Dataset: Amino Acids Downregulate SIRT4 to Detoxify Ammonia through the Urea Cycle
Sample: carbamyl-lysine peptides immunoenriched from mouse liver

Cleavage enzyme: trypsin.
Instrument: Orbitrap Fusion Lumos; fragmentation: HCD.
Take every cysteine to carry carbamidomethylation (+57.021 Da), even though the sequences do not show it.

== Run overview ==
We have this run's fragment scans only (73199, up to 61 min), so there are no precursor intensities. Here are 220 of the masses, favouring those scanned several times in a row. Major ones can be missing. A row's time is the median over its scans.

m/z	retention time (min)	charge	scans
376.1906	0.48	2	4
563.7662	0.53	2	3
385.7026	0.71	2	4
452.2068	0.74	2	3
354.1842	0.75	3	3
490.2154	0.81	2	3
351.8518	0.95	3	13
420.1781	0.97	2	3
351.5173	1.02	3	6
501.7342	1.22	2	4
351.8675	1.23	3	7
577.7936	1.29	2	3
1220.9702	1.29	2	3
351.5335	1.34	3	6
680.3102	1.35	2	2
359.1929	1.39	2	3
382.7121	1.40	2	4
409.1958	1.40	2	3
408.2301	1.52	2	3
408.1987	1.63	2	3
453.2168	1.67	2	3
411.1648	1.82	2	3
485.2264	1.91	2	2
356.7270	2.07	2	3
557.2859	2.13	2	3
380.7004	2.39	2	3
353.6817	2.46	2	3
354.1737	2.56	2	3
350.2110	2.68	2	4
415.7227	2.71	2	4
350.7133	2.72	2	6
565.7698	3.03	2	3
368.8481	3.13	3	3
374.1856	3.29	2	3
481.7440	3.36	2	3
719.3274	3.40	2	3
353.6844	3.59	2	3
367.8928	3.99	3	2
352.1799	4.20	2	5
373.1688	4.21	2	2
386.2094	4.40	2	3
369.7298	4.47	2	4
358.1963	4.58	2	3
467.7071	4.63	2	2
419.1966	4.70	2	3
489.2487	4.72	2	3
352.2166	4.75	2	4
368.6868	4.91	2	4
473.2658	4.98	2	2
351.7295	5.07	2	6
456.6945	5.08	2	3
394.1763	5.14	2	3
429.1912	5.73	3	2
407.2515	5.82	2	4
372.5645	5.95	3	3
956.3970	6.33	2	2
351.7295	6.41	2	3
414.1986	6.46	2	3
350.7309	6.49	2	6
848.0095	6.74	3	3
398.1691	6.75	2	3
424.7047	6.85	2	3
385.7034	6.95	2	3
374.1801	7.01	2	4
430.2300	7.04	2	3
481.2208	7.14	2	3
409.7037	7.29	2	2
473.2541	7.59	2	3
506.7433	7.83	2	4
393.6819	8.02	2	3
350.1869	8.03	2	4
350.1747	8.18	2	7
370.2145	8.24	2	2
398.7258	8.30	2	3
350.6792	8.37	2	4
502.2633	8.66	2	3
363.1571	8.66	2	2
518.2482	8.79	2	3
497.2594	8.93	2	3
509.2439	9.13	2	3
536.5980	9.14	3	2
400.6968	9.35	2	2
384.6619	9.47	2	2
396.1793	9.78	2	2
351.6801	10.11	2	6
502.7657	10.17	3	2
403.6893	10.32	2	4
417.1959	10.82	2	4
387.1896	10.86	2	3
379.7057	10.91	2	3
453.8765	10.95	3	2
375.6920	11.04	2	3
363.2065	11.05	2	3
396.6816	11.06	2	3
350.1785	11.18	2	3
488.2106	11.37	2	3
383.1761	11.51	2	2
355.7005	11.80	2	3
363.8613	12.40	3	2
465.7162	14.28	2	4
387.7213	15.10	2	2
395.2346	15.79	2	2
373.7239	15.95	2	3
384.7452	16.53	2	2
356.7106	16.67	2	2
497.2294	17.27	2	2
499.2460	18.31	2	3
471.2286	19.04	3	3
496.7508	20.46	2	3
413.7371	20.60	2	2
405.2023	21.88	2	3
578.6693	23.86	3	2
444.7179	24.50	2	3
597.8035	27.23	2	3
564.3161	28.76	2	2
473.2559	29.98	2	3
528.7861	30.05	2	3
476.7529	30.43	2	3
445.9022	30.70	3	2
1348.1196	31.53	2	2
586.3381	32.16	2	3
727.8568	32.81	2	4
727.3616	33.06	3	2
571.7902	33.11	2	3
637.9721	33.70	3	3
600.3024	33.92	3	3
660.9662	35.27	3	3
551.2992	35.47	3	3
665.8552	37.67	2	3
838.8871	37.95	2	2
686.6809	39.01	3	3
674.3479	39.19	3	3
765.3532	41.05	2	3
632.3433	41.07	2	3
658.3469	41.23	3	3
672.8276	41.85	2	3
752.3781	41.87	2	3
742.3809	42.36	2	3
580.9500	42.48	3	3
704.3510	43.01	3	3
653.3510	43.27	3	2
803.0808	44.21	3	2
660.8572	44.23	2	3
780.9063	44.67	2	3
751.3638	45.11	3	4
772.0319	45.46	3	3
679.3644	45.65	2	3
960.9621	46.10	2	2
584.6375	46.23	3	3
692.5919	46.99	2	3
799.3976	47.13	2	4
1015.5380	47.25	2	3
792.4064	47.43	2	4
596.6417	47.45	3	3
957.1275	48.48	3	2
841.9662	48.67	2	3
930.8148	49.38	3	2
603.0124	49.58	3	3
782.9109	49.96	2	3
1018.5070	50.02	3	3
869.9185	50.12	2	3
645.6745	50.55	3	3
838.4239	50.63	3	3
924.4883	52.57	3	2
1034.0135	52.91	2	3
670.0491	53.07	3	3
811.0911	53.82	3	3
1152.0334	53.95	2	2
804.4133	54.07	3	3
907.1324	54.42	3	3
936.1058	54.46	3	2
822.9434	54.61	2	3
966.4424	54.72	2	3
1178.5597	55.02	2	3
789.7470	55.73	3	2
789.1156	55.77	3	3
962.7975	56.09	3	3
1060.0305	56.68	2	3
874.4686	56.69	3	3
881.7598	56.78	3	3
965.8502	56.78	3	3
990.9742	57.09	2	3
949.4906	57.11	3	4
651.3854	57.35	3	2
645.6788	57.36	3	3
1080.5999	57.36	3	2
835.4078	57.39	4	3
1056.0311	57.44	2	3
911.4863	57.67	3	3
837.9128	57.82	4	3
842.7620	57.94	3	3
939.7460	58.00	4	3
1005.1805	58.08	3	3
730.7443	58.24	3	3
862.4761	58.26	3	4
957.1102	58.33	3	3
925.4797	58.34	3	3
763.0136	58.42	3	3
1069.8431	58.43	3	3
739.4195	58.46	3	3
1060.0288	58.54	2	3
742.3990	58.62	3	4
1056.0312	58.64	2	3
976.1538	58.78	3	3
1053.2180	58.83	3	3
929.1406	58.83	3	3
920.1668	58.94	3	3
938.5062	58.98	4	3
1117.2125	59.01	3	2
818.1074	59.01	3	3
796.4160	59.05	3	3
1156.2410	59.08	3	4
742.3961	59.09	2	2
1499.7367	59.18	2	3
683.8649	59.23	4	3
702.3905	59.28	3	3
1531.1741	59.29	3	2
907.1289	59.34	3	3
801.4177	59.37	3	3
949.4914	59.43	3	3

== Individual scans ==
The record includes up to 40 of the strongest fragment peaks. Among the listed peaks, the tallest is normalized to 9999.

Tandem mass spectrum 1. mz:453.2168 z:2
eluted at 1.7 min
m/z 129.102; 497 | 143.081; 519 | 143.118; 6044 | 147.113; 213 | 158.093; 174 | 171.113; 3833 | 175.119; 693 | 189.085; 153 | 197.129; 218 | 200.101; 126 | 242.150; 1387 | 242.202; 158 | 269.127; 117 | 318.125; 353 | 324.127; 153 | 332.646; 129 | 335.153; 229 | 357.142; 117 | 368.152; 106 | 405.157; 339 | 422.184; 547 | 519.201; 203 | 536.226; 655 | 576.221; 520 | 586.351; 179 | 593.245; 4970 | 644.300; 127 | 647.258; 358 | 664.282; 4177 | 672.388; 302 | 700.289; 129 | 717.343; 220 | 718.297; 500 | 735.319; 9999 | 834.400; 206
Candidate: AVAAGNSCR 99%
From: Talin-1 (Tln1, P26039) (or a close relative)
Explained peaks:
m/z 129.102; 497 unassigned | 143.081; 519 internal AA | 143.118; 6044 a2+ | 147.113; 213 unassigned | 158.093; 174 y1-NH3+ | 171.113; 3833 b2+ | 175.119; 693 y1+ | 189.085; 153 unassigned | 197.129; 218 unassigned | 200.101; 126 internal AAG | 242.150; 1387 b3+ | 242.202; 158 unassigned | 269.127; 117 unassigned | 318.125; 353 y2-NH3+ | 324.127; 153 y6-NH3++ | 332.646; 129 y6++ | 335.153; 229 y2+ | 357.142; 117 unassigned | 368.152; 106 unassigned | 405.157; 339 y3-NH3+ | 422.184; 547 y3+ | 519.201; 203 y4-NH3+ | 536.226; 655 y4+ | 576.221; 520 y5-NH3+ | 586.351; 179 unassigned | 593.245; 4970 y5+ | 644.300; 127 unassigned | 647.258; 358 y6-NH3+ | 664.282; 4177 y6+ | 672.388; 302 unassigned | 700.289; 129 unassigned | 717.343; 220 unassigned | 718.297; 500 y7-NH3+ | 735.319; 9999 y7+ | 834.400; 206 y8+

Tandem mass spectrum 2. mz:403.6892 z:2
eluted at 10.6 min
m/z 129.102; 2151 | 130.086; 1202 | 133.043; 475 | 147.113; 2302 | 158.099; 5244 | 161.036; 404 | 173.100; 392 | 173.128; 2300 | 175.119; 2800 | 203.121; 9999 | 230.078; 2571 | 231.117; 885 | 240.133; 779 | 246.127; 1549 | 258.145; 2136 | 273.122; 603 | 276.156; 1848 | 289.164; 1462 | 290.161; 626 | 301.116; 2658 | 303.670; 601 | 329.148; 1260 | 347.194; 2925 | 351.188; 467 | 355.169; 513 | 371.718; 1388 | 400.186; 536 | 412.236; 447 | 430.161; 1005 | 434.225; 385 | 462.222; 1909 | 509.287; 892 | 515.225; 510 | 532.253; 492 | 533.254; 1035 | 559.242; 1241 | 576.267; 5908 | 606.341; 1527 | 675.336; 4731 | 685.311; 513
Candidate: MVNDAEK 99%
From: Endoplasmic reticulum chaperone BiP (Hspa5, P20029)
Explained peaks:
m/z 129.102; 2151 y1-H2O+ | 130.086; 1202 y1-NH3+ | 133.043; 475 unassigned | 147.113; 2302 y1+ | 158.099; 5244 unassigned | 161.036; 404 unassigned | 173.100; 392 unassigned | 173.128; 2300 unassigned | 175.119; 2800 unassigned | 203.121; 9999 a2+ | 230.078; 2571 internal ND | 231.117; 885 b2+ | 240.133; 779 unassigned | 246.127; 1549 unassigned | 258.145; 2136 y2-H2O+ | 273.122; 603 unassigned | 276.156; 1848 y2+ | 289.164; 1462 unassigned | 290.161; 626 unassigned | 301.116; 2658 internal NDA | 303.670; 601 unassigned | 329.148; 1260 internal VND | 347.194; 2925 y3+ | 351.188; 467 unassigned | 355.169; 513 unassigned | 371.718; 1388 unassigned | 400.186; 536 internal VNDA | 412.236; 447 unassigned | 430.161; 1005 internal NDAE | 434.225; 385 unassigned | 462.222; 1909 y4+ | 509.287; 892 unassigned | 515.225; 510 unassigned | 532.253; 492 unassigned | 533.254; 1035 unassigned | 559.242; 1241 y5-NH3+ | 576.267; 5908 y5+ | 606.341; 1527 unassigned | 675.336; 4731 y6+ | 685.311; 513 unassigned

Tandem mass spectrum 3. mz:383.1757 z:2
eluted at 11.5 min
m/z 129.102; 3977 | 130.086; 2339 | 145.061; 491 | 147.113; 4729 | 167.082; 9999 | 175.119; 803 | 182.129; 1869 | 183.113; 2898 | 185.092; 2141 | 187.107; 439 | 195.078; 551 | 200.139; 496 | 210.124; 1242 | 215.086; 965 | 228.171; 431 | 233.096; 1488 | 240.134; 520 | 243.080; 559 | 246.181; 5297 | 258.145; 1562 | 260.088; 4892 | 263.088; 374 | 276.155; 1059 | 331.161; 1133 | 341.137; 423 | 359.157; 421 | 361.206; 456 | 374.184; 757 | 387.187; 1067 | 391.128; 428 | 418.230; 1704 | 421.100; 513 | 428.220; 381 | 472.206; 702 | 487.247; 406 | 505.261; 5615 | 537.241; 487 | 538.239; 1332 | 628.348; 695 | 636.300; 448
Candidate: EMSGDVK 99%
From: Annexin A6 (Anxa6, P14824)
Explained peaks:
m/z 129.102; 3977 y1-H2O+ | 130.086; 2339 y1-NH3+ | 145.061; 491 unassigned | 147.113; 4729 y1+ | 167.082; 9999 unassigned | 175.119; 803 unassigned | 182.129; 1869 unassigned | 183.113; 2898 unassigned | 185.092; 2141 unassigned | 187.107; 439 unassigned | 195.078; 551 unassigned | 200.139; 496 unassigned | 210.124; 1242 unassigned | 215.086; 965 unassigned | 228.171; 431 y2-H2O+ | 233.096; 1488 a2+ | 240.134; 520 unassigned | 243.080; 559 b2-H2O+ | 246.181; 5297 y2+ | 258.145; 1562 unassigned | 260.088; 4892 internal SGD | 263.088; 374 unassigned | 276.155; 1059 unassigned | 331.161; 1133 unassigned | 341.137; 423 unassigned | 359.157; 421 internal SGDV | 361.206; 456 y3+ | 374.184; 757 unassigned | 387.187; 1067 unassigned | 391.128; 428 internal MSGD | 418.230; 1704 y4+ | 421.100; 513 unassigned | 428.220; 381 unassigned | 472.206; 702 unassigned | 487.247; 406 y5-H2O+ | 505.261; 5615 y5+ | 537.241; 487 unassigned | 538.239; 1332 unassigned | 628.348; 695 unassigned | 636.300; 448 y6+

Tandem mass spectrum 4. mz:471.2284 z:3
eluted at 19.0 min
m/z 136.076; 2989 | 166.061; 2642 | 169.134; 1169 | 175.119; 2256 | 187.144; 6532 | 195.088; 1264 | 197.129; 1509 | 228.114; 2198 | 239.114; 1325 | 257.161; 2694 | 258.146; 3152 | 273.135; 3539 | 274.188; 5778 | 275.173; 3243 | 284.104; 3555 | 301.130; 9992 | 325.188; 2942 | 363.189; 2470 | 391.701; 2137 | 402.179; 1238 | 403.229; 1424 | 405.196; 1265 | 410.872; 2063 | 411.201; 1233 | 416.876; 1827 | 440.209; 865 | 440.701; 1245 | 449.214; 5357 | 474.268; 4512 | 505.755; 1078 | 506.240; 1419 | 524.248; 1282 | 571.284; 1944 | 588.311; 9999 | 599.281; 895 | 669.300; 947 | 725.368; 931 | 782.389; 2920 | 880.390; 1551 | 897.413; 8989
Candidate: YHTIN(+0.98)GHNAEVR 99%
From: Heterogeneous nuclear ribonucleoproteins A2/B1 (Hnrnpa2b1, O88569)
Explained peaks:
m/z 136.076; 2989 imm(Y) | 166.061; 2642 unassigned | 169.134; 1169 unassigned | 175.119; 2256 y1+ | 187.144; 6532 unassigned | 195.088; 1264 internal GH | 197.129; 1509 unassigned | 228.114; 2198 unassigned | 239.114; 1325 internal HT | 257.161; 2694 y2-NH3+ | 258.146; 3152 unassigned | 273.135; 3539 a2+ | 274.188; 5778 y2+ | 275.173; 3243 unassigned | 284.104; 3555 unassigned | 301.130; 9992 b2+ | 325.188; 2942 unassigned | 363.189; 2470 y6++ | 391.701; 2137 y7++ | 402.179; 1238 b3+ | 403.229; 1424 y3+ | 405.196; 1265 unassigned | 410.872; 2063 unassigned | 411.201; 1233 unassigned | 416.876; 1827 y11+++ | 440.209; 865 y8-H2O++ | 440.701; 1245 y8-NH3++ | 449.214; 5357 y8++ | 474.268; 4512 y4+ | 505.755; 1078 y9++ | 506.240; 1419 unassigned | 524.248; 1282 unassigned | 571.284; 1944 y5-NH3+ | 588.311; 9999 y5+ | 599.281; 895 unassigned | 669.300; 947 b6-H2O+ | 725.368; 931 y6+ | 782.389; 2920 y7+ | 880.390; 1551 y8-NH3+ | 897.413; 8989 y8+

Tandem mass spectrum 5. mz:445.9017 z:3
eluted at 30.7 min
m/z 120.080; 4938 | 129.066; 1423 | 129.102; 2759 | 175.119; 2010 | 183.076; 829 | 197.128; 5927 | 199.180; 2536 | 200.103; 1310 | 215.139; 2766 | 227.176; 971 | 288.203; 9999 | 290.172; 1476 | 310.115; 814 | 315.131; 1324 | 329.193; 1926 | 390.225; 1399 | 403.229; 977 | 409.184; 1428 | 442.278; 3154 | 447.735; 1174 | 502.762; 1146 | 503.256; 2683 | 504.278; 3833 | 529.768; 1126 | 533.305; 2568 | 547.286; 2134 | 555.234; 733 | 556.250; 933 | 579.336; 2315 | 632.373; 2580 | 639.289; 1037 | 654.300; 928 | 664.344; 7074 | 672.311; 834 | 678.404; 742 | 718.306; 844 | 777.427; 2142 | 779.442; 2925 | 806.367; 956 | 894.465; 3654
Candidate: EIAQDFKTDLR 99%
From: Histone H3.1 (H3c1, P68433) (or a close relative)
Explained peaks:
m/z 120.080; 4938 imm(F) | 129.066; 1423 unassigned | 129.102; 2759 unassigned | 175.119; 2010 y1+ | 183.076; 829 unassigned | 197.128; 5927 unassigned | 199.180; 2536 unassigned | 200.103; 1310 internal AQ | 215.139; 2766 a2+ | 227.176; 971 unassigned | 288.203; 9999 y2+ | 290.172; 1476 unassigned | 310.115; 814 unassigned | 315.131; 1324 internal AQD | 329.193; 1926 unassigned | 390.225; 1399 y6++ | 403.229; 977 y3+ | 409.184; 1428 unassigned | 442.278; 3154 unassigned | 447.735; 1174 y7++ | 502.762; 1146 y8-H2O++ | 503.256; 2683 y8-NH3++ | 504.278; 3833 y4+ | 529.768; 1126 unassigned | 533.305; 2568 unassigned | 547.286; 2134 y9++ | 555.234; 733 unassigned | 556.250; 933 unassigned | 579.336; 2315 unassigned | 632.373; 2580 y5+ | 639.289; 1037 unassigned | 654.300; 928 unassigned | 664.344; 7074 unassigned | 672.311; 834 unassigned | 678.404; 742 unassigned | 718.306; 844 unassigned | 777.427; 2142 unassigned | 779.442; 2925 y6+ | 806.367; 956 unassigned | 894.465; 3654 y7+

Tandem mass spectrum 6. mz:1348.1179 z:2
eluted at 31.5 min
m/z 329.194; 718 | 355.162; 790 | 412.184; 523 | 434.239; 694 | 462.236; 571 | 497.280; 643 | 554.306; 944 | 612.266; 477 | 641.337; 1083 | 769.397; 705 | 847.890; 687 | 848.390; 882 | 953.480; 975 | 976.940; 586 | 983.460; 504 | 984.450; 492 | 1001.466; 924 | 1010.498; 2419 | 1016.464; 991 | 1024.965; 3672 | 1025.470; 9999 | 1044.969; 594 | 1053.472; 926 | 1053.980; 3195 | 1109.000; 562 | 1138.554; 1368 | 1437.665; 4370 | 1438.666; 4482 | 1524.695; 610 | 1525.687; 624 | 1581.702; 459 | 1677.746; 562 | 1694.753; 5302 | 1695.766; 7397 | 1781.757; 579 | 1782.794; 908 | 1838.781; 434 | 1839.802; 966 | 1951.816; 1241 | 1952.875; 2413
Candidate: GFSGLQGPP(+15.99)GSP(+15.99)GSP(+15.99)GEQGPSGASGPAGPR 65% / none of these 35%
From: Collagen alpha-1(I) chain (Col1a1, P11087), if the peptide is right
Explained peaks:
m/z 329.194; 718 y3+ | 355.162; 790 internal PP(+15.99)GS | 412.184; 523 internal EQGP | 434.239; 694 a5+ | 462.236; 571 b5+ | 497.280; 643 y5+ | 554.306; 944 y6+ | 612.266; 477 unassigned | 641.337; 1083 y7+ | 769.397; 705 y9+ | 847.890; 687 y19++ | 848.390; 882 y19++ M+1 | 953.480; 975 y11+ | 976.940; 586 unassigned | 983.460; 504 b11-H2O+ | 984.450; 492 b11-NH3+ | 1001.466; 924 b11+ | 1010.498; 2419 y12+ | 1016.464; 991 y23-NH3++ | 1024.965; 3672 y23++ | 1025.470; 9999 unassigned | 1044.969; 594 y24-NH3++ | 1053.472; 926 y24++ | 1053.980; 3195 unassigned | 1109.000; 562 y25-NH3++ | 1138.554; 1368 y13+ | 1437.665; 4370 y16+ | 1438.666; 4482 y16+ M+1 | 1524.695; 610 y17+ | 1525.687; 624 y17+ M+1 | 1581.702; 459 y18+ | 1677.746; 562 y19-NH3+ | 1694.753; 5302 y19+ | 1695.766; 7397 y19+ M+1 | 1781.757; 579 unassigned | 1782.794; 908 unassigned | 1838.781; 434 unassigned | 1839.802; 966 b20+ | 1951.816; 1241 unassigned | 1952.875; 2413 unassigned

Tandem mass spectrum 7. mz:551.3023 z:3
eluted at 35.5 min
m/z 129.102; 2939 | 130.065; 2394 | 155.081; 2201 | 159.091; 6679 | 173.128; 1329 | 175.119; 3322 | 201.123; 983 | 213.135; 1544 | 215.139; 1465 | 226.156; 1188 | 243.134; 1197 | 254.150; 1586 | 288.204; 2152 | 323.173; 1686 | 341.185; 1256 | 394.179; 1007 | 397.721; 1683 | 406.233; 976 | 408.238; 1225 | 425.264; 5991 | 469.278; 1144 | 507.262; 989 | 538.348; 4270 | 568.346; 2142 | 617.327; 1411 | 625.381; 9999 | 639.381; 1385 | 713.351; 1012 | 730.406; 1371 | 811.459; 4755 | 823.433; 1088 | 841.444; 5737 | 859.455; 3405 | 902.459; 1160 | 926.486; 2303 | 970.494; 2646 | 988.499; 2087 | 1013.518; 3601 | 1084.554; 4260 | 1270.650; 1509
Candidate: KPGVSVASDWSIHLR 99%
From: Neutral alpha-glucosidase AB (Ganab, Q8BHN3)
Explained peaks:
m/z 129.102; 2939 unassigned | 130.065; 2394 unassigned | 155.081; 2201 internal PG | 159.091; 6679 imm(W) | 173.128; 1329 internal SI-CO | 175.119; 3322 y1+ | 201.123; 983 internal SI | 213.135; 1544 y3++ | 215.139; 1465 unassigned | 226.156; 1188 b2+ | 243.134; 1197 unassigned | 254.150; 1586 internal PGV | 288.204; 2152 y2+ | 323.173; 1686 unassigned | 341.185; 1256 internal PGVS | 394.179; 1007 unassigned | 397.721; 1683 y6-NH3++ | 406.233; 976 y6++ | 408.238; 1225 y3-NH3+ | 425.264; 5991 y3+ | 469.278; 1144 b5+ | 507.262; 989 y8++ | 538.348; 4270 y4+ | 568.346; 2142 b6+ | 617.327; 1411 unassigned | 625.381; 9999 y5+ | 639.381; 1385 b7+ | 713.351; 1012 unassigned | 730.406; 1371 unassigned | 811.459; 4755 y6+ | 823.433; 1088 b9-H2O+ | 841.444; 5737 b9+ | 859.455; 3405 unassigned | 902.459; 1160 unassigned | 926.486; 2303 y7+ | 970.494; 2646 unassigned | 988.499; 2087 unassigned | 1013.518; 3601 y8+ | 1084.554; 4260 y9+ | 1270.650; 1509 y11+

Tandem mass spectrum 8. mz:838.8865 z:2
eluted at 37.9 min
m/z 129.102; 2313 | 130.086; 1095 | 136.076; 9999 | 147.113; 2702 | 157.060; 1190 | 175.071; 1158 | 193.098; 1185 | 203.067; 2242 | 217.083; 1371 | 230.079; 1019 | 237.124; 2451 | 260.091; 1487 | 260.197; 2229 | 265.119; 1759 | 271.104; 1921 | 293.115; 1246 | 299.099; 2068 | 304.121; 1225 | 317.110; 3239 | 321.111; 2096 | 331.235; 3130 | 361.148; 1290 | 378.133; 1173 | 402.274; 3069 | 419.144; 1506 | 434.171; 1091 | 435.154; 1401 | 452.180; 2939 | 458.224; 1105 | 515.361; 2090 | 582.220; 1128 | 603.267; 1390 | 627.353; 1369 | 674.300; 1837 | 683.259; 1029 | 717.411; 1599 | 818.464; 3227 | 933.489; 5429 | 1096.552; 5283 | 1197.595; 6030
Candidate: SDGGYTYDTSDLAAIK 99%
From: Arginine--tRNA ligase, cytoplasmic (Rars1, Q9D0I9)
Explained peaks:
m/z 129.102; 2313 y1-H2O+ | 130.086; 1095 y1-NH3+ | 136.076; 9999 imm(Y) | 147.113; 2702 y1+ | 157.060; 1190 unassigned | 175.071; 1158 a2+ | 193.098; 1185 unassigned | 203.067; 2242 b2+ | 217.083; 1371 internal DT | 230.079; 1019 internal DGG | 237.124; 2451 internal YT-CO | 260.091; 1487 b3+ | 260.197; 2229 y2+ | 265.119; 1759 internal YT | 271.104; 1921 unassigned | 293.115; 1246 unassigned | 299.099; 2068 b4-H2O+ | 304.121; 1225 unassigned | 317.110; 3239 b4+ | 321.111; 2096 unassigned | 331.235; 3130 y3+ | 361.148; 1290 unassigned | 378.133; 1173 unassigned | 402.274; 3069 y4+ | 419.144; 1506 internal DTSD | 434.171; 1091 unassigned | 435.154; 1401 unassigned | 452.180; 2939 unassigned | 458.224; 1105 unassigned | 515.361; 2090 y5+ | 582.220; 1128 unassigned | 603.267; 1390 unassigned | 627.353; 1369 unassigned | 674.300; 1837 unassigned | 683.259; 1029 unassigned | 717.411; 1599 y7+ | 818.464; 3227 y8+ | 933.489; 5429 y9+ | 1096.552; 5283 y10+ | 1197.595; 6030 y11+

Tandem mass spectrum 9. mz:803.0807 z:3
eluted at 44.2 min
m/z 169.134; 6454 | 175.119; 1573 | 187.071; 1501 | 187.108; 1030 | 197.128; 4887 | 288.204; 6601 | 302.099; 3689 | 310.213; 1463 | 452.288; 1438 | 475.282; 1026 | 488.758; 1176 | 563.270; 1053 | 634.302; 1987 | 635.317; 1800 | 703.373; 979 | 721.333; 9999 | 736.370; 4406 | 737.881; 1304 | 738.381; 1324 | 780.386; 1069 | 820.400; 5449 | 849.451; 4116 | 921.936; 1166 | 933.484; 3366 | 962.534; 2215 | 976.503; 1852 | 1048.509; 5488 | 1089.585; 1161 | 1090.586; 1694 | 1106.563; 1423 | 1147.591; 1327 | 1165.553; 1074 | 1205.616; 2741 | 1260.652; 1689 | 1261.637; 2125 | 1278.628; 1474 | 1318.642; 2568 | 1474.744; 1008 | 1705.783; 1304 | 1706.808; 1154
Candidate: PVIAAIHGGCIGGGVDLVSACDIR 99%
From: Delta(3,5)-Delta(2,4)-dienoyl-CoA isomerase, mitochondrial (Ech1, O35459)
Explained peaks:
m/z 169.134; 6454 a2+ | 175.119; 1573 y1+ | 187.071; 1501 unassigned | 187.108; 1030 internal VS | 197.128; 4887 b2+ | 288.204; 6601 y2+ | 302.099; 3689 unassigned | 310.213; 1463 b3+ | 452.288; 1438 b5+ | 475.282; 1026 unassigned | 488.758; 1176 b10++ | 563.270; 1053 y4+ | 634.302; 1987 y5+ | 635.317; 1800 unassigned | 703.373; 979 unassigned | 721.333; 9999 y6+ | 736.370; 4406 unassigned | 737.881; 1304 b16++ | 738.381; 1324 b16++ M+1 | 780.386; 1069 unassigned | 820.400; 5449 y7+ | 849.451; 4116 unassigned | 921.936; 1166 y18++ | 933.484; 3366 y8+ | 962.534; 2215 unassigned | 976.503; 1852 b10+ | 1048.509; 5488 y9+ | 1089.585; 1161 b11+ | 1090.586; 1694 unassigned | 1106.563; 1423 unassigned | 1147.591; 1327 y10+ | 1165.553; 1074 unassigned | 1205.616; 2741 unassigned | 1260.652; 1689 b14+ | 1261.637; 2125 y12+ | 1278.628; 1474 unassigned | 1318.642; 2568 y13+ | 1474.744; 1008 b16+ | 1705.783; 1304 y17+ | 1706.808; 1154 unassigned

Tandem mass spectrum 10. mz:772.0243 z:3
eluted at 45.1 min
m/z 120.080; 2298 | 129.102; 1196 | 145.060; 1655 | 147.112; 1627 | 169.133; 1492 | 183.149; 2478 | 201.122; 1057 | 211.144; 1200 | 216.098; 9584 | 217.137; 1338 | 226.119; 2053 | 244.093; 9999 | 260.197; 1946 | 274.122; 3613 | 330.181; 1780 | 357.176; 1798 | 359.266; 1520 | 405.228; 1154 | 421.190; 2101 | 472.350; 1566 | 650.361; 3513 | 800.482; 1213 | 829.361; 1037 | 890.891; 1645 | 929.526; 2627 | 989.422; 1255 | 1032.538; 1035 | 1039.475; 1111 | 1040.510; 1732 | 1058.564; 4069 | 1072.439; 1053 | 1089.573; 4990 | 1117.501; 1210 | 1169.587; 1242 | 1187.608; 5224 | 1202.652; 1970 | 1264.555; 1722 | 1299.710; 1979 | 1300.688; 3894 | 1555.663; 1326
Candidate: ICFIPQYQFQSNHMDMVR 90%
From: a variant or close relative of 5-formyltetrahydrofolate cyclo-ligase (Mthfs, Q9D110)
Explained peaks:
m/z 120.080; 2298 imm(F) | 129.102; 1196 unassigned | 145.060; 1655 unassigned | 147.112; 1627 unassigned | 169.133; 1492 unassigned | 183.149; 2478 unassigned | 201.122; 1057 unassigned | 211.144; 1200 unassigned | 216.098; 9584 unassigned | 217.137; 1338 unassigned | 226.119; 2053 unassigned | 244.093; 9999 unassigned | 260.197; 1946 unassigned | 274.122; 3613 b2+ | 330.181; 1780 unassigned | 357.176; 1798 unassigned | 359.266; 1520 unassigned | 405.228; 1154 y3+ | 421.190; 2101 b3+ | 472.350; 1566 unassigned | 650.361; 3513 unassigned | 800.482; 1213 unassigned | 829.361; 1037 unassigned | 890.891; 1645 y14++ | 929.526; 2627 unassigned | 989.422; 1255 y8+ | 1032.538; 1035 unassigned | 1039.475; 1111 unassigned | 1040.510; 1732 unassigned | 1058.564; 4069 unassigned | 1072.439; 1053 unassigned | 1089.573; 4990 unassigned | 1117.501; 1210 y9+ | 1169.587; 1242 unassigned | 1187.608; 5224 unassigned | 1202.652; 1970 unassigned | 1264.555; 1722 y10+ | 1299.710; 1979 unassigned | 1300.688; 3894 unassigned | 1555.663; 1326 y12+

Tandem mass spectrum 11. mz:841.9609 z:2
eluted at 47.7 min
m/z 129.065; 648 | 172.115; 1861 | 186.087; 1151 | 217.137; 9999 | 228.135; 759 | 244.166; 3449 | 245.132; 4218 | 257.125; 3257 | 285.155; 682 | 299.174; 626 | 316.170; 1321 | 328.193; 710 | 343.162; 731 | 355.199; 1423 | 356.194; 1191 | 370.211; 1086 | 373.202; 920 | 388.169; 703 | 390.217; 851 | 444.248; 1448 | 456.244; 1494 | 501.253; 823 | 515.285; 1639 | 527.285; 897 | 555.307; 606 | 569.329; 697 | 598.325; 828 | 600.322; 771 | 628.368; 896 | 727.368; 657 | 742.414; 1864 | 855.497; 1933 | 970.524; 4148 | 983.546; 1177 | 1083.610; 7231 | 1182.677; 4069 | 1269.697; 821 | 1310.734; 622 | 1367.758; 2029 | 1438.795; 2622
Candidate: MIAGQVLDINLAAEPK 99%
From: Heterogeneous nuclear ribonucleoproteins C1/C2 (Hnrnpc, Q9Z204)
Explained peaks:
m/z 129.065; 648 internal AG | 172.115; 1861 unassigned | 186.087; 1151 internal GQ | 217.137; 9999 a2+ | 228.135; 759 internal QV | 244.166; 3449 y2+ | 245.132; 4218 b2+ | 257.125; 3257 internal AGQ | 285.155; 682 internal GQV | 299.174; 626 internal NLA | 316.170; 1321 b3+ | 328.193; 710 unassigned | 343.162; 731 internal DIN | 355.199; 1423 y3-H2O+ | 356.194; 1191 internal AGQV | 370.211; 1086 internal IAGQ | 373.202; 920 unassigned | 388.169; 703 unassigned | 390.217; 851 unassigned | 444.248; 1448 y4+ | 456.244; 1494 internal QVLD | 501.253; 823 b5+ | 515.285; 1639 y5+ | 527.285; 897 unassigned | 555.307; 606 unassigned | 569.329; 697 unassigned | 598.325; 828 unassigned | 600.322; 771 b6+ | 628.368; 896 y6+ | 727.368; 657 unassigned | 742.414; 1864 y7+ | 855.497; 1933 y8+ | 970.524; 4148 y9+ | 983.546; 1177 unassigned | 1083.610; 7231 y10+ | 1182.677; 4069 y11+ | 1269.697; 821 unassigned | 1310.734; 622 unassigned | 1367.758; 2029 y13+ | 1438.795; 2622 y14+

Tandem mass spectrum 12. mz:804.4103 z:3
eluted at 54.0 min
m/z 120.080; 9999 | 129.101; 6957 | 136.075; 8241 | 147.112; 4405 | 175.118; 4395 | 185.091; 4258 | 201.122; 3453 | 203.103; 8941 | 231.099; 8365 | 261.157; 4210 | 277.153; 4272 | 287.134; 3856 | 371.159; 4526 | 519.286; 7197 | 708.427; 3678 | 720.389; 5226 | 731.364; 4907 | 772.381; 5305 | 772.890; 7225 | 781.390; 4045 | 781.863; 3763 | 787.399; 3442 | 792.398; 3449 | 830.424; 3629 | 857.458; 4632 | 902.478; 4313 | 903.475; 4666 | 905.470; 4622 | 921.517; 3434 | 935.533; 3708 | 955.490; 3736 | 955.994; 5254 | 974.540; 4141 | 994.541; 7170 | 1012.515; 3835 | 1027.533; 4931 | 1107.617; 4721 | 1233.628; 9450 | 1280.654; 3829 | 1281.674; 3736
Candidate: TESALSYYEFLLHIQQQVNK 90%
From: Protein transport protein Sec24A (Sec24a, Q3U2P1)
Explained peaks:
m/z 120.080; 9999 imm(F) | 129.101; 6957 y1-H2O+ | 136.075; 8241 imm(Y) | 147.112; 4405 y1+ | 175.118; 4395 unassigned | 185.091; 4258 unassigned | 201.122; 3453 unassigned | 203.103; 8941 a2+ | 231.099; 8365 b2+ | 261.157; 4210 y2+ | 277.153; 4272 unassigned | 287.134; 3856 unassigned | 371.159; 4526 b4-H2O+ | 519.286; 7197 unassigned | 708.427; 3678 unassigned | 720.389; 5226 unassigned | 731.364; 4907 unassigned | 772.381; 5305 unassigned | 772.890; 7225 unassigned | 781.390; 4045 unassigned | 781.863; 3763 unassigned | 787.399; 3442 unassigned | 792.398; 3449 unassigned | 830.424; 3629 unassigned | 857.458; 4632 unassigned | 902.478; 4313 unassigned | 903.475; 4666 y14-NH3++ | 905.470; 4622 unassigned | 921.517; 3434 unassigned | 935.533; 3708 unassigned | 955.490; 3736 y15++ | 955.994; 5254 y15++ M+1 | 974.540; 4141 unassigned | 994.541; 7170 y8+ | 1012.515; 3835 unassigned | 1027.533; 4931 unassigned | 1107.617; 4721 y9+ | 1233.628; 9450 unassigned | 1280.654; 3829 unassigned | 1281.674; 3736 unassigned

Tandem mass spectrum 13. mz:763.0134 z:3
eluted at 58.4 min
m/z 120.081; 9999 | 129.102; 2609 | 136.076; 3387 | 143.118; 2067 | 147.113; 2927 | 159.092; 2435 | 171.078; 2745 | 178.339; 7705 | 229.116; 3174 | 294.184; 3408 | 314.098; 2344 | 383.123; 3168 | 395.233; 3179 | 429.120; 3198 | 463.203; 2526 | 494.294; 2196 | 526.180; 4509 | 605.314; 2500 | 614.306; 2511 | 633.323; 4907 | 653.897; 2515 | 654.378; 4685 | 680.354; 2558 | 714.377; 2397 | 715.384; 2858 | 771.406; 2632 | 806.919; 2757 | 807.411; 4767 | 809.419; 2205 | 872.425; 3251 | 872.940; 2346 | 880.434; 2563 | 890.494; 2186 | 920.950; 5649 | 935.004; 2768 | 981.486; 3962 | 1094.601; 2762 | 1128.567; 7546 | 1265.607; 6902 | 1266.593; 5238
Candidate: ESDDPMAYIHFTAEGEVTFK 99%
From: Endoplasmin (Hsp90b1, P08113)
Explained peaks:
m/z 120.081; 9999 imm(F) | 129.102; 2609 y1-H2O+ | 136.076; 3387 imm(Y) | 143.118; 2067 unassigned | 147.113; 2927 y1+ | 159.092; 2435 unassigned | 171.078; 2745 unassigned | 178.339; 7705 unassigned | 229.116; 3174 unassigned | 294.184; 3408 y2+ | 314.098; 2344 b3-H2O+ | 383.123; 3168 unassigned | 395.233; 3179 y3+ | 429.120; 3198 b4-H2O+ | 463.203; 2526 internal PMAY | 494.294; 2196 y4+ | 526.180; 4509 b5-H2O+ | 605.314; 2500 unassigned | 614.306; 2511 unassigned | 633.323; 4907 y11++ | 653.897; 2515 unassigned | 654.378; 4685 unassigned | 680.354; 2558 y6+ | 714.377; 2397 unassigned | 715.384; 2858 unassigned | 771.406; 2632 unassigned | 806.919; 2757 y14++ | 807.411; 4767 unassigned | 809.419; 2205 y7+ | 872.425; 3251 y15++ | 872.940; 2346 unassigned | 880.434; 2563 y8+ | 890.494; 2186 unassigned | 920.950; 5649 y16++ | 935.004; 2768 unassigned | 981.486; 3962 y9+ | 1094.601; 2762 unassigned | 1128.567; 7546 y10+ | 1265.607; 6902 y11+ | 1266.593; 5238 unassigned

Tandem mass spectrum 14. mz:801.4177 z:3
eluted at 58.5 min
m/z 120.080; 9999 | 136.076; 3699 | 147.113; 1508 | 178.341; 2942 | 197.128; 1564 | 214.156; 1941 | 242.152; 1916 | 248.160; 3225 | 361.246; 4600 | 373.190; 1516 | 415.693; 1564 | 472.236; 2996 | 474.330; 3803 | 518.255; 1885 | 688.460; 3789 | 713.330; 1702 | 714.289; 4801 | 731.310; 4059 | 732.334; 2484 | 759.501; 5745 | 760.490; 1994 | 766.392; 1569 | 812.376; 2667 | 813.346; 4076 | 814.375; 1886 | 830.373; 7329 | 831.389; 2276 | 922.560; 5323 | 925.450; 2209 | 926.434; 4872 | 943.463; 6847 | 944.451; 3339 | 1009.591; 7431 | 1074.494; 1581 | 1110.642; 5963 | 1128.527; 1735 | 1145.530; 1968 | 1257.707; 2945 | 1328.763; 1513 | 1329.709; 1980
Candidate: QLMDNEVLMAFTSYATIILTK 99%
From: Microsomal glutathione S-transferase 1 (Mgst1, Q91VS7)
Explained peaks:
m/z 120.080; 9999 imm(F) | 136.076; 3699 imm(Y) | 147.113; 1508 y1+ | 178.341; 2942 unassigned | 197.128; 1564 unassigned | 214.156; 1941 a2+ | 242.152; 1916 b2+ | 248.160; 3225 y2+ | 361.246; 4600 y3+ | 373.190; 1516 b3+ | 415.693; 1564 unassigned | 472.236; 2996 unassigned | 474.330; 3803 y4+ | 518.255; 1885 unassigned | 688.460; 3789 y6+ | 713.330; 1702 unassigned | 714.289; 4801 b6-NH3+ | 731.310; 4059 b6+ | 732.334; 2484 unassigned | 759.501; 5745 y7+ | 760.490; 1994 unassigned | 766.392; 1569 unassigned | 812.376; 2667 b7-H2O+ | 813.346; 4076 b7-NH3+ | 814.375; 1886 unassigned | 830.373; 7329 b7+ | 831.389; 2276 unassigned | 922.560; 5323 y8+ | 925.450; 2209 b8-H2O+ | 926.434; 4872 b8-NH3+ | 943.463; 6847 b8+ | 944.451; 3339 unassigned | 1009.591; 7431 y9+ | 1074.494; 1581 b9+ | 1110.642; 5963 y10+ | 1128.527; 1735 b10-NH3+ | 1145.530; 1968 b10+ | 1257.707; 2945 y11+ | 1328.763; 1513 y12+ | 1329.709; 1980 unassigned

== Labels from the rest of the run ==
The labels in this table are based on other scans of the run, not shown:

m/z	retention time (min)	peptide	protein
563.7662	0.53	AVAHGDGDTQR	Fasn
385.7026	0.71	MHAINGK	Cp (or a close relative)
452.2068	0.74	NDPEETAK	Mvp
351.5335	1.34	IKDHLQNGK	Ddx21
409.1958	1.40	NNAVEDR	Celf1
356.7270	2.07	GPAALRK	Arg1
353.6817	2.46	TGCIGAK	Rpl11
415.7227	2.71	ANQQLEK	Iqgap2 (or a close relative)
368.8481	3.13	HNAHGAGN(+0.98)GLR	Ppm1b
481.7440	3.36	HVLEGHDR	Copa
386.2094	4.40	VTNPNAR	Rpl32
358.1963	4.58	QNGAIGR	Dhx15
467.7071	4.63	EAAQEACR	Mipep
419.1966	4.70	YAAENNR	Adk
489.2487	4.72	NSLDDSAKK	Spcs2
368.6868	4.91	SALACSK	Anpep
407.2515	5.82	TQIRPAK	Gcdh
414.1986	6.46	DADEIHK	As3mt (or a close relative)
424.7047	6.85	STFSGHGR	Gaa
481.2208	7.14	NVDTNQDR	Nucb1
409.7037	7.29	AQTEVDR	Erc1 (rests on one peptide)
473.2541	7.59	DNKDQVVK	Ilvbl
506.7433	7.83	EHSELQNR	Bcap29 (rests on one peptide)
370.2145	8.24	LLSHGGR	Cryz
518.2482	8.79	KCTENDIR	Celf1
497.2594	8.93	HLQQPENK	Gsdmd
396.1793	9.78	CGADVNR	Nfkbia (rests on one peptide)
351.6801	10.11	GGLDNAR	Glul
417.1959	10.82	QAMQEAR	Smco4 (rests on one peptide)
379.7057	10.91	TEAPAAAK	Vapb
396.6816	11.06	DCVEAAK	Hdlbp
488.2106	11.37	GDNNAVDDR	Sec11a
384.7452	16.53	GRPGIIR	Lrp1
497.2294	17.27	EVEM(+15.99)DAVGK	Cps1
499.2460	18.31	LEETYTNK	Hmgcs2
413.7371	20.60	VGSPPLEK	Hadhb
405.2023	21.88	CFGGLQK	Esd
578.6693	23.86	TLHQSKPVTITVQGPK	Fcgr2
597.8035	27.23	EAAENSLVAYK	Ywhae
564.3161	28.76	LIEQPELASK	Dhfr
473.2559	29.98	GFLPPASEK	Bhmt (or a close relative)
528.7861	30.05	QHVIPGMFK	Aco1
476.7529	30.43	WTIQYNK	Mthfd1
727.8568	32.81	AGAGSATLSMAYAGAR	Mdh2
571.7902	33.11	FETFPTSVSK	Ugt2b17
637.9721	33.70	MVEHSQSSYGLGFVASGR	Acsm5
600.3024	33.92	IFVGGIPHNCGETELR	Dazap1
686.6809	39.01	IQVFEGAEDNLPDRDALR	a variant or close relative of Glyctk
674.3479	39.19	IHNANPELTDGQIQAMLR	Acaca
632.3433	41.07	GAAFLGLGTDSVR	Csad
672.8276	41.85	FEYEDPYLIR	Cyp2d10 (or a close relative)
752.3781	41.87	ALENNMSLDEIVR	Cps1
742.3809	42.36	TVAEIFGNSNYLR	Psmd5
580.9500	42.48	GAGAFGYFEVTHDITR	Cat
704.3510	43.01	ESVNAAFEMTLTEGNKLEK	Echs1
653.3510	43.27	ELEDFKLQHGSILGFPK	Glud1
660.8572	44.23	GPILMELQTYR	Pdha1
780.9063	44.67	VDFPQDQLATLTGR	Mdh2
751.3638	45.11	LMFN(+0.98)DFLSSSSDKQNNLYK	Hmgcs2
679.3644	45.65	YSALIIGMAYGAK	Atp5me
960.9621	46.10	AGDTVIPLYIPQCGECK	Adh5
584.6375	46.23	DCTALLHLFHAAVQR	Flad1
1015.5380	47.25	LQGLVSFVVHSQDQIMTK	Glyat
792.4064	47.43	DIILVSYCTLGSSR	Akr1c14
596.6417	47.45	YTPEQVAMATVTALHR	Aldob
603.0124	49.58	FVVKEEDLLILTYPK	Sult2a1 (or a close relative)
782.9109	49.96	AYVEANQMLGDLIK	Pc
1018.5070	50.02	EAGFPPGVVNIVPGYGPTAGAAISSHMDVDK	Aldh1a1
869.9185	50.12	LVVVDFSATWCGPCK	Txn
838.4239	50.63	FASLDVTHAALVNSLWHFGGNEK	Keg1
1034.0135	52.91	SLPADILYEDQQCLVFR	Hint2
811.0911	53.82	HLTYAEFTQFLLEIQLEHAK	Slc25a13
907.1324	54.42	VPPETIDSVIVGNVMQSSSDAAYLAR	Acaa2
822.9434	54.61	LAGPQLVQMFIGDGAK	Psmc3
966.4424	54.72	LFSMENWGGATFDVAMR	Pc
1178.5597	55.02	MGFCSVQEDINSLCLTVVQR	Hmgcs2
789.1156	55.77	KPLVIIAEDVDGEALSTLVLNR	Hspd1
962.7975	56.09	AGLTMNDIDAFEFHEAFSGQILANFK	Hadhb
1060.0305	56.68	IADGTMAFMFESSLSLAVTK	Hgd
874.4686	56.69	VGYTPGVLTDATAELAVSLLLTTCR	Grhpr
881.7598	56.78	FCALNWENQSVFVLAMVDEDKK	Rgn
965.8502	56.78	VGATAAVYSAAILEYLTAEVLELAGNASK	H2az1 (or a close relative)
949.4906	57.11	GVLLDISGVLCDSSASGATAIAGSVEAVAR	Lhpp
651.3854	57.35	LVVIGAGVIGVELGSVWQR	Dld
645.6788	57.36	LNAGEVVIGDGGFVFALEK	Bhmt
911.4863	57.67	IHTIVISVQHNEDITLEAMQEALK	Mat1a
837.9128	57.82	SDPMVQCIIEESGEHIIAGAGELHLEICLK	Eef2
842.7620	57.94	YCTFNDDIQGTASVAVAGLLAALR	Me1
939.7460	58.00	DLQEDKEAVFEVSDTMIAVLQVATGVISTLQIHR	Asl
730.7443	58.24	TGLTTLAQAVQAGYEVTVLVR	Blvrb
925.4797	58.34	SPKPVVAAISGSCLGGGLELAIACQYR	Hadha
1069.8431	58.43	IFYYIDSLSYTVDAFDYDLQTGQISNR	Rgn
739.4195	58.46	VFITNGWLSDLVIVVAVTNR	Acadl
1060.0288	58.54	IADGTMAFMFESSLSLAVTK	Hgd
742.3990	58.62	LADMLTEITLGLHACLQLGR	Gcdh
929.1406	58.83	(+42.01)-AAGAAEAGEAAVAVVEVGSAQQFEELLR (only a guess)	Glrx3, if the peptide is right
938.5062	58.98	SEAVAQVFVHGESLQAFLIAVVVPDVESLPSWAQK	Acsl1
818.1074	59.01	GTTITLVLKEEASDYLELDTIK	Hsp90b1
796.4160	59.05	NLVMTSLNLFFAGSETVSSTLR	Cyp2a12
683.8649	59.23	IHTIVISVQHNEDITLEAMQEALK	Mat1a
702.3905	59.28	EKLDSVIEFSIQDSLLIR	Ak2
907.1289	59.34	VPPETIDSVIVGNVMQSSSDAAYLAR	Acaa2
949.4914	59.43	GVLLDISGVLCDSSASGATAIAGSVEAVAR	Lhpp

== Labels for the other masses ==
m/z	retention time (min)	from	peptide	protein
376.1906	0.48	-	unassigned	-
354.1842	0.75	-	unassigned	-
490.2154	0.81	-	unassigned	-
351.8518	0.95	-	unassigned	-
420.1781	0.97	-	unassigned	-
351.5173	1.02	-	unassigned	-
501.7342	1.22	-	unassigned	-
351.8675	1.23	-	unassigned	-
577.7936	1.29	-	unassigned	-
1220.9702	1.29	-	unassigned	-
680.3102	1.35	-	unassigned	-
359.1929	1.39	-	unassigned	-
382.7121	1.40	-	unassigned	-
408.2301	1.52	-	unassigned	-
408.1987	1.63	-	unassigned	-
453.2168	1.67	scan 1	AVAAGNSCR	Tln1 (or a close relative)
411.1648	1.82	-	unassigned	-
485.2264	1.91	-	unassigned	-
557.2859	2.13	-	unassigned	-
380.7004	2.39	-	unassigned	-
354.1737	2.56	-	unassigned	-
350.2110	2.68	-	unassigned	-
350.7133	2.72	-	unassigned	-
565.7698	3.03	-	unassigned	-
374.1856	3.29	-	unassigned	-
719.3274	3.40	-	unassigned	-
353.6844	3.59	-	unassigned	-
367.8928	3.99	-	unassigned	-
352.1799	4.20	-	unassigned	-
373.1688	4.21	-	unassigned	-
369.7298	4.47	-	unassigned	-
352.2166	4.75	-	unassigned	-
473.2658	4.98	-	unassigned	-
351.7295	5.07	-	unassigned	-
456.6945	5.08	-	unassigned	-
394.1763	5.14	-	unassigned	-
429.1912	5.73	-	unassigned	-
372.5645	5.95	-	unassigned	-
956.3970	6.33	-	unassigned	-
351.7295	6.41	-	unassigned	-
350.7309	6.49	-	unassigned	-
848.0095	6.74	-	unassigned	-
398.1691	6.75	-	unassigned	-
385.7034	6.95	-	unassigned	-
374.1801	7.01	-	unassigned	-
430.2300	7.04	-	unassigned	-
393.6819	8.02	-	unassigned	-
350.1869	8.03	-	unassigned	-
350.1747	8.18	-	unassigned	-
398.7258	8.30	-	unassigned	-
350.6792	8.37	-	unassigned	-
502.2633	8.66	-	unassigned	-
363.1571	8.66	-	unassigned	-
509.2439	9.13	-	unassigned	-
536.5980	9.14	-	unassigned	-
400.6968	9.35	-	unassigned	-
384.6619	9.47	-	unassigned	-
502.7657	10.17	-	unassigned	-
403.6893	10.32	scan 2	MVNDAEK	Hspa5
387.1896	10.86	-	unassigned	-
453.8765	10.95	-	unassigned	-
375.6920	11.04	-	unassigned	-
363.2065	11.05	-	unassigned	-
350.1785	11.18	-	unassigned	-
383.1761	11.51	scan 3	EMSGDVK	Anxa6
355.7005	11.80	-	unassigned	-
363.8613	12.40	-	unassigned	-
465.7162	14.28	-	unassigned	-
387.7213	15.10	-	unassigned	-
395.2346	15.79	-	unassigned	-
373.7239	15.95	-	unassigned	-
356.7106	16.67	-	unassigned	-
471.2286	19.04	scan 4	YHTIN(+0.98)GHNAEVR	Hnrnpa2b1
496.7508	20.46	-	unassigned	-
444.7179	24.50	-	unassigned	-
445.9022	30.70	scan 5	EIAQDFKTDLR	H3c1 (or a close relative)
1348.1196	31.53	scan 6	GFSGLQGPP(+15.99)GSP(+15.99)GSP(+15.99)GEQGPSGASGPAGPR (uncertain)	Col1a1, if the peptide is right
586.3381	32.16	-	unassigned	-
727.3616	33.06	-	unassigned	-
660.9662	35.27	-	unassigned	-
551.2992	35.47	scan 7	KPGVSVASDWSIHLR	Ganab
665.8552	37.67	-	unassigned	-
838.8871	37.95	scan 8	SDGGYTYDTSDLAAIK	Rars1
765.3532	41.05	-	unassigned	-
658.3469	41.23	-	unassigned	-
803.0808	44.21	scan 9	PVIAAIHGGCIGGGVDLVSACDIR	Ech1
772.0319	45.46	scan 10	ICFIPQYQFQSNHMDMVR	a variant or close relative of Mthfs
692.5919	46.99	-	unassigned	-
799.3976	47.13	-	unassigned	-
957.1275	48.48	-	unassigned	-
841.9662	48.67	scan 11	MIAGQVLDINLAAEPK	Hnrnpc
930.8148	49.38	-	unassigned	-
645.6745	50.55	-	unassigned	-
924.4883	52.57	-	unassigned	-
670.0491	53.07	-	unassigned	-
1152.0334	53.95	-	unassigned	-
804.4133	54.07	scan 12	TESALSYYEFLLHIQQQVNK	Sec24a
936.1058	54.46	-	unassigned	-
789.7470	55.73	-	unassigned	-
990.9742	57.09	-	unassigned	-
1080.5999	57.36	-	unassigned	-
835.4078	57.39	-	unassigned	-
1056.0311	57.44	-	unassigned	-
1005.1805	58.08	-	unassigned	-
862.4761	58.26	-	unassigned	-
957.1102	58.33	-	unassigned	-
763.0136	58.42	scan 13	ESDDPMAYIHFTAEGEVTFK	Hsp90b1
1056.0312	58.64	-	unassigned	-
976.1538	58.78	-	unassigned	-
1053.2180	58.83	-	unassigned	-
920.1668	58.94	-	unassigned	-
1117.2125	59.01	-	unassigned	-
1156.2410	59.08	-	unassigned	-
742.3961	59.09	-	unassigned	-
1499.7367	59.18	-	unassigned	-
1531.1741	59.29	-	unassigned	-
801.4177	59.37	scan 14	QLMDNEVLMAFTSYATIILTK	Mgst1

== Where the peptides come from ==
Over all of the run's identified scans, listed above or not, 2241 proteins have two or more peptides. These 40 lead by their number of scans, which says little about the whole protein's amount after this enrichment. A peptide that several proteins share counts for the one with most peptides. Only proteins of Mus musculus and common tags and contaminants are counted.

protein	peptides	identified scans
Carbamoyl-phosphate synthase [ammonia], mitochondrial (Cps1, Q8C196)	140	221
Fatty acid synthase (Fasn, P19096)	114	124
Myosin-9 (Myh9, Q8VDD5)	112	117
Hydroxymethylglutaryl-CoA synthase, mitochondrial (Hmgcs2, P54869)	51	102
Glutamate dehydrogenase 1, mitochondrial (Glud1, P26443)	59	101
Alcohol dehydrogenase 1 (Adh1, P00329)	50	95
60 kDa heat shock protein, mitochondrial (Hspd1, P63038)	54	92
Elongation factor 1-alpha 1 (Eef1a1, P10126)	38	92
Spectrin alpha chain, non-erythrocytic 1 (Sptan1, P16546)	87	88
Pyruvate carboxylase, mitochondrial (Pc, Q05920)	70	86
Fructose-bisphosphate aldolase B (Aldob, Q91Y97)	52	86
ATP synthase F(1) complex subunit alpha, mitochondrial (Atp5f1a, Q03265)	57	82
Glyceraldehyde-3-phosphate dehydrogenase (Gapdh, P16858)	44	81
3-ketoacyl-CoA thiolase, mitochondrial (Acaa2, Q8BWT1)	44	77
Complement C3 (C3, P01027)	75	76
Talin-1 (Tln1, P26039)	72	74
Catalase (Cat, P24270)	57	74
Heat shock protein HSP 90-beta (Hsp90ab1, P11499)	59	73
Aldehyde dehydrogenase 1A1 (Aldh1a1, P24549)	52	73
Cytosolic 10-formyltetrahydrofolate dehydrogenase (Aldh1l1, Q8R0Y6)	66	72
Argininosuccinate synthase (Ass1, P16460)	46	72
Glycogen debranching enzyme (Agl, F8VPN4)	68	71
Glutathione S-transferase Mu 1 (Gstm1, P10649)	42	69
Betaine--homocysteine S-methyltransferase 1 (Bhmt, O35490)	42	69
Alpha-enolase (Eno1, P17182)	41	69
Actin, cytoplasmic 2 (Actg1, P63260)	40	68
Endoplasmin (Hsp90b1, P08113)	53	67
Clathrin heavy chain 1 (Cltc, Q68FD5)	66	66
Elongation factor 2 (Eef2, P58252)	52	66
Peroxisomal bifunctional enzyme (Ehhadh, Q9DBM2)	54	65
Adenosylhomocysteinase (Ahcy, P50247)	41	64
Trifunctional enzyme subunit alpha, mitochondrial (Hadha, Q8BMS1)	44	63
Heat shock cognate 71 kDa protein (Hspa8, P63017)	44	63
Aldehyde dehydrogenase, mitochondrial (Aldh2, P47738)	46	60
Endoplasmic reticulum chaperone BiP (Hspa5, P20029)	41	60
Fatty acid-binding protein, liver (Fabp1, P12710)	33	60
Filamin-B (Flnb, Q80X90)	59	59
ATP synthase F(1) complex catalytic subunit beta, mitochondrial (Atp5f1b, P56480)	37	58
Basement membrane-specific heparan sulfate proteoglycan core protein (Hspg2, Q05793)	57	57
Ras GTPase-activating-like protein IQGAP2 (Iqgap2, Q3UQ44)	55	57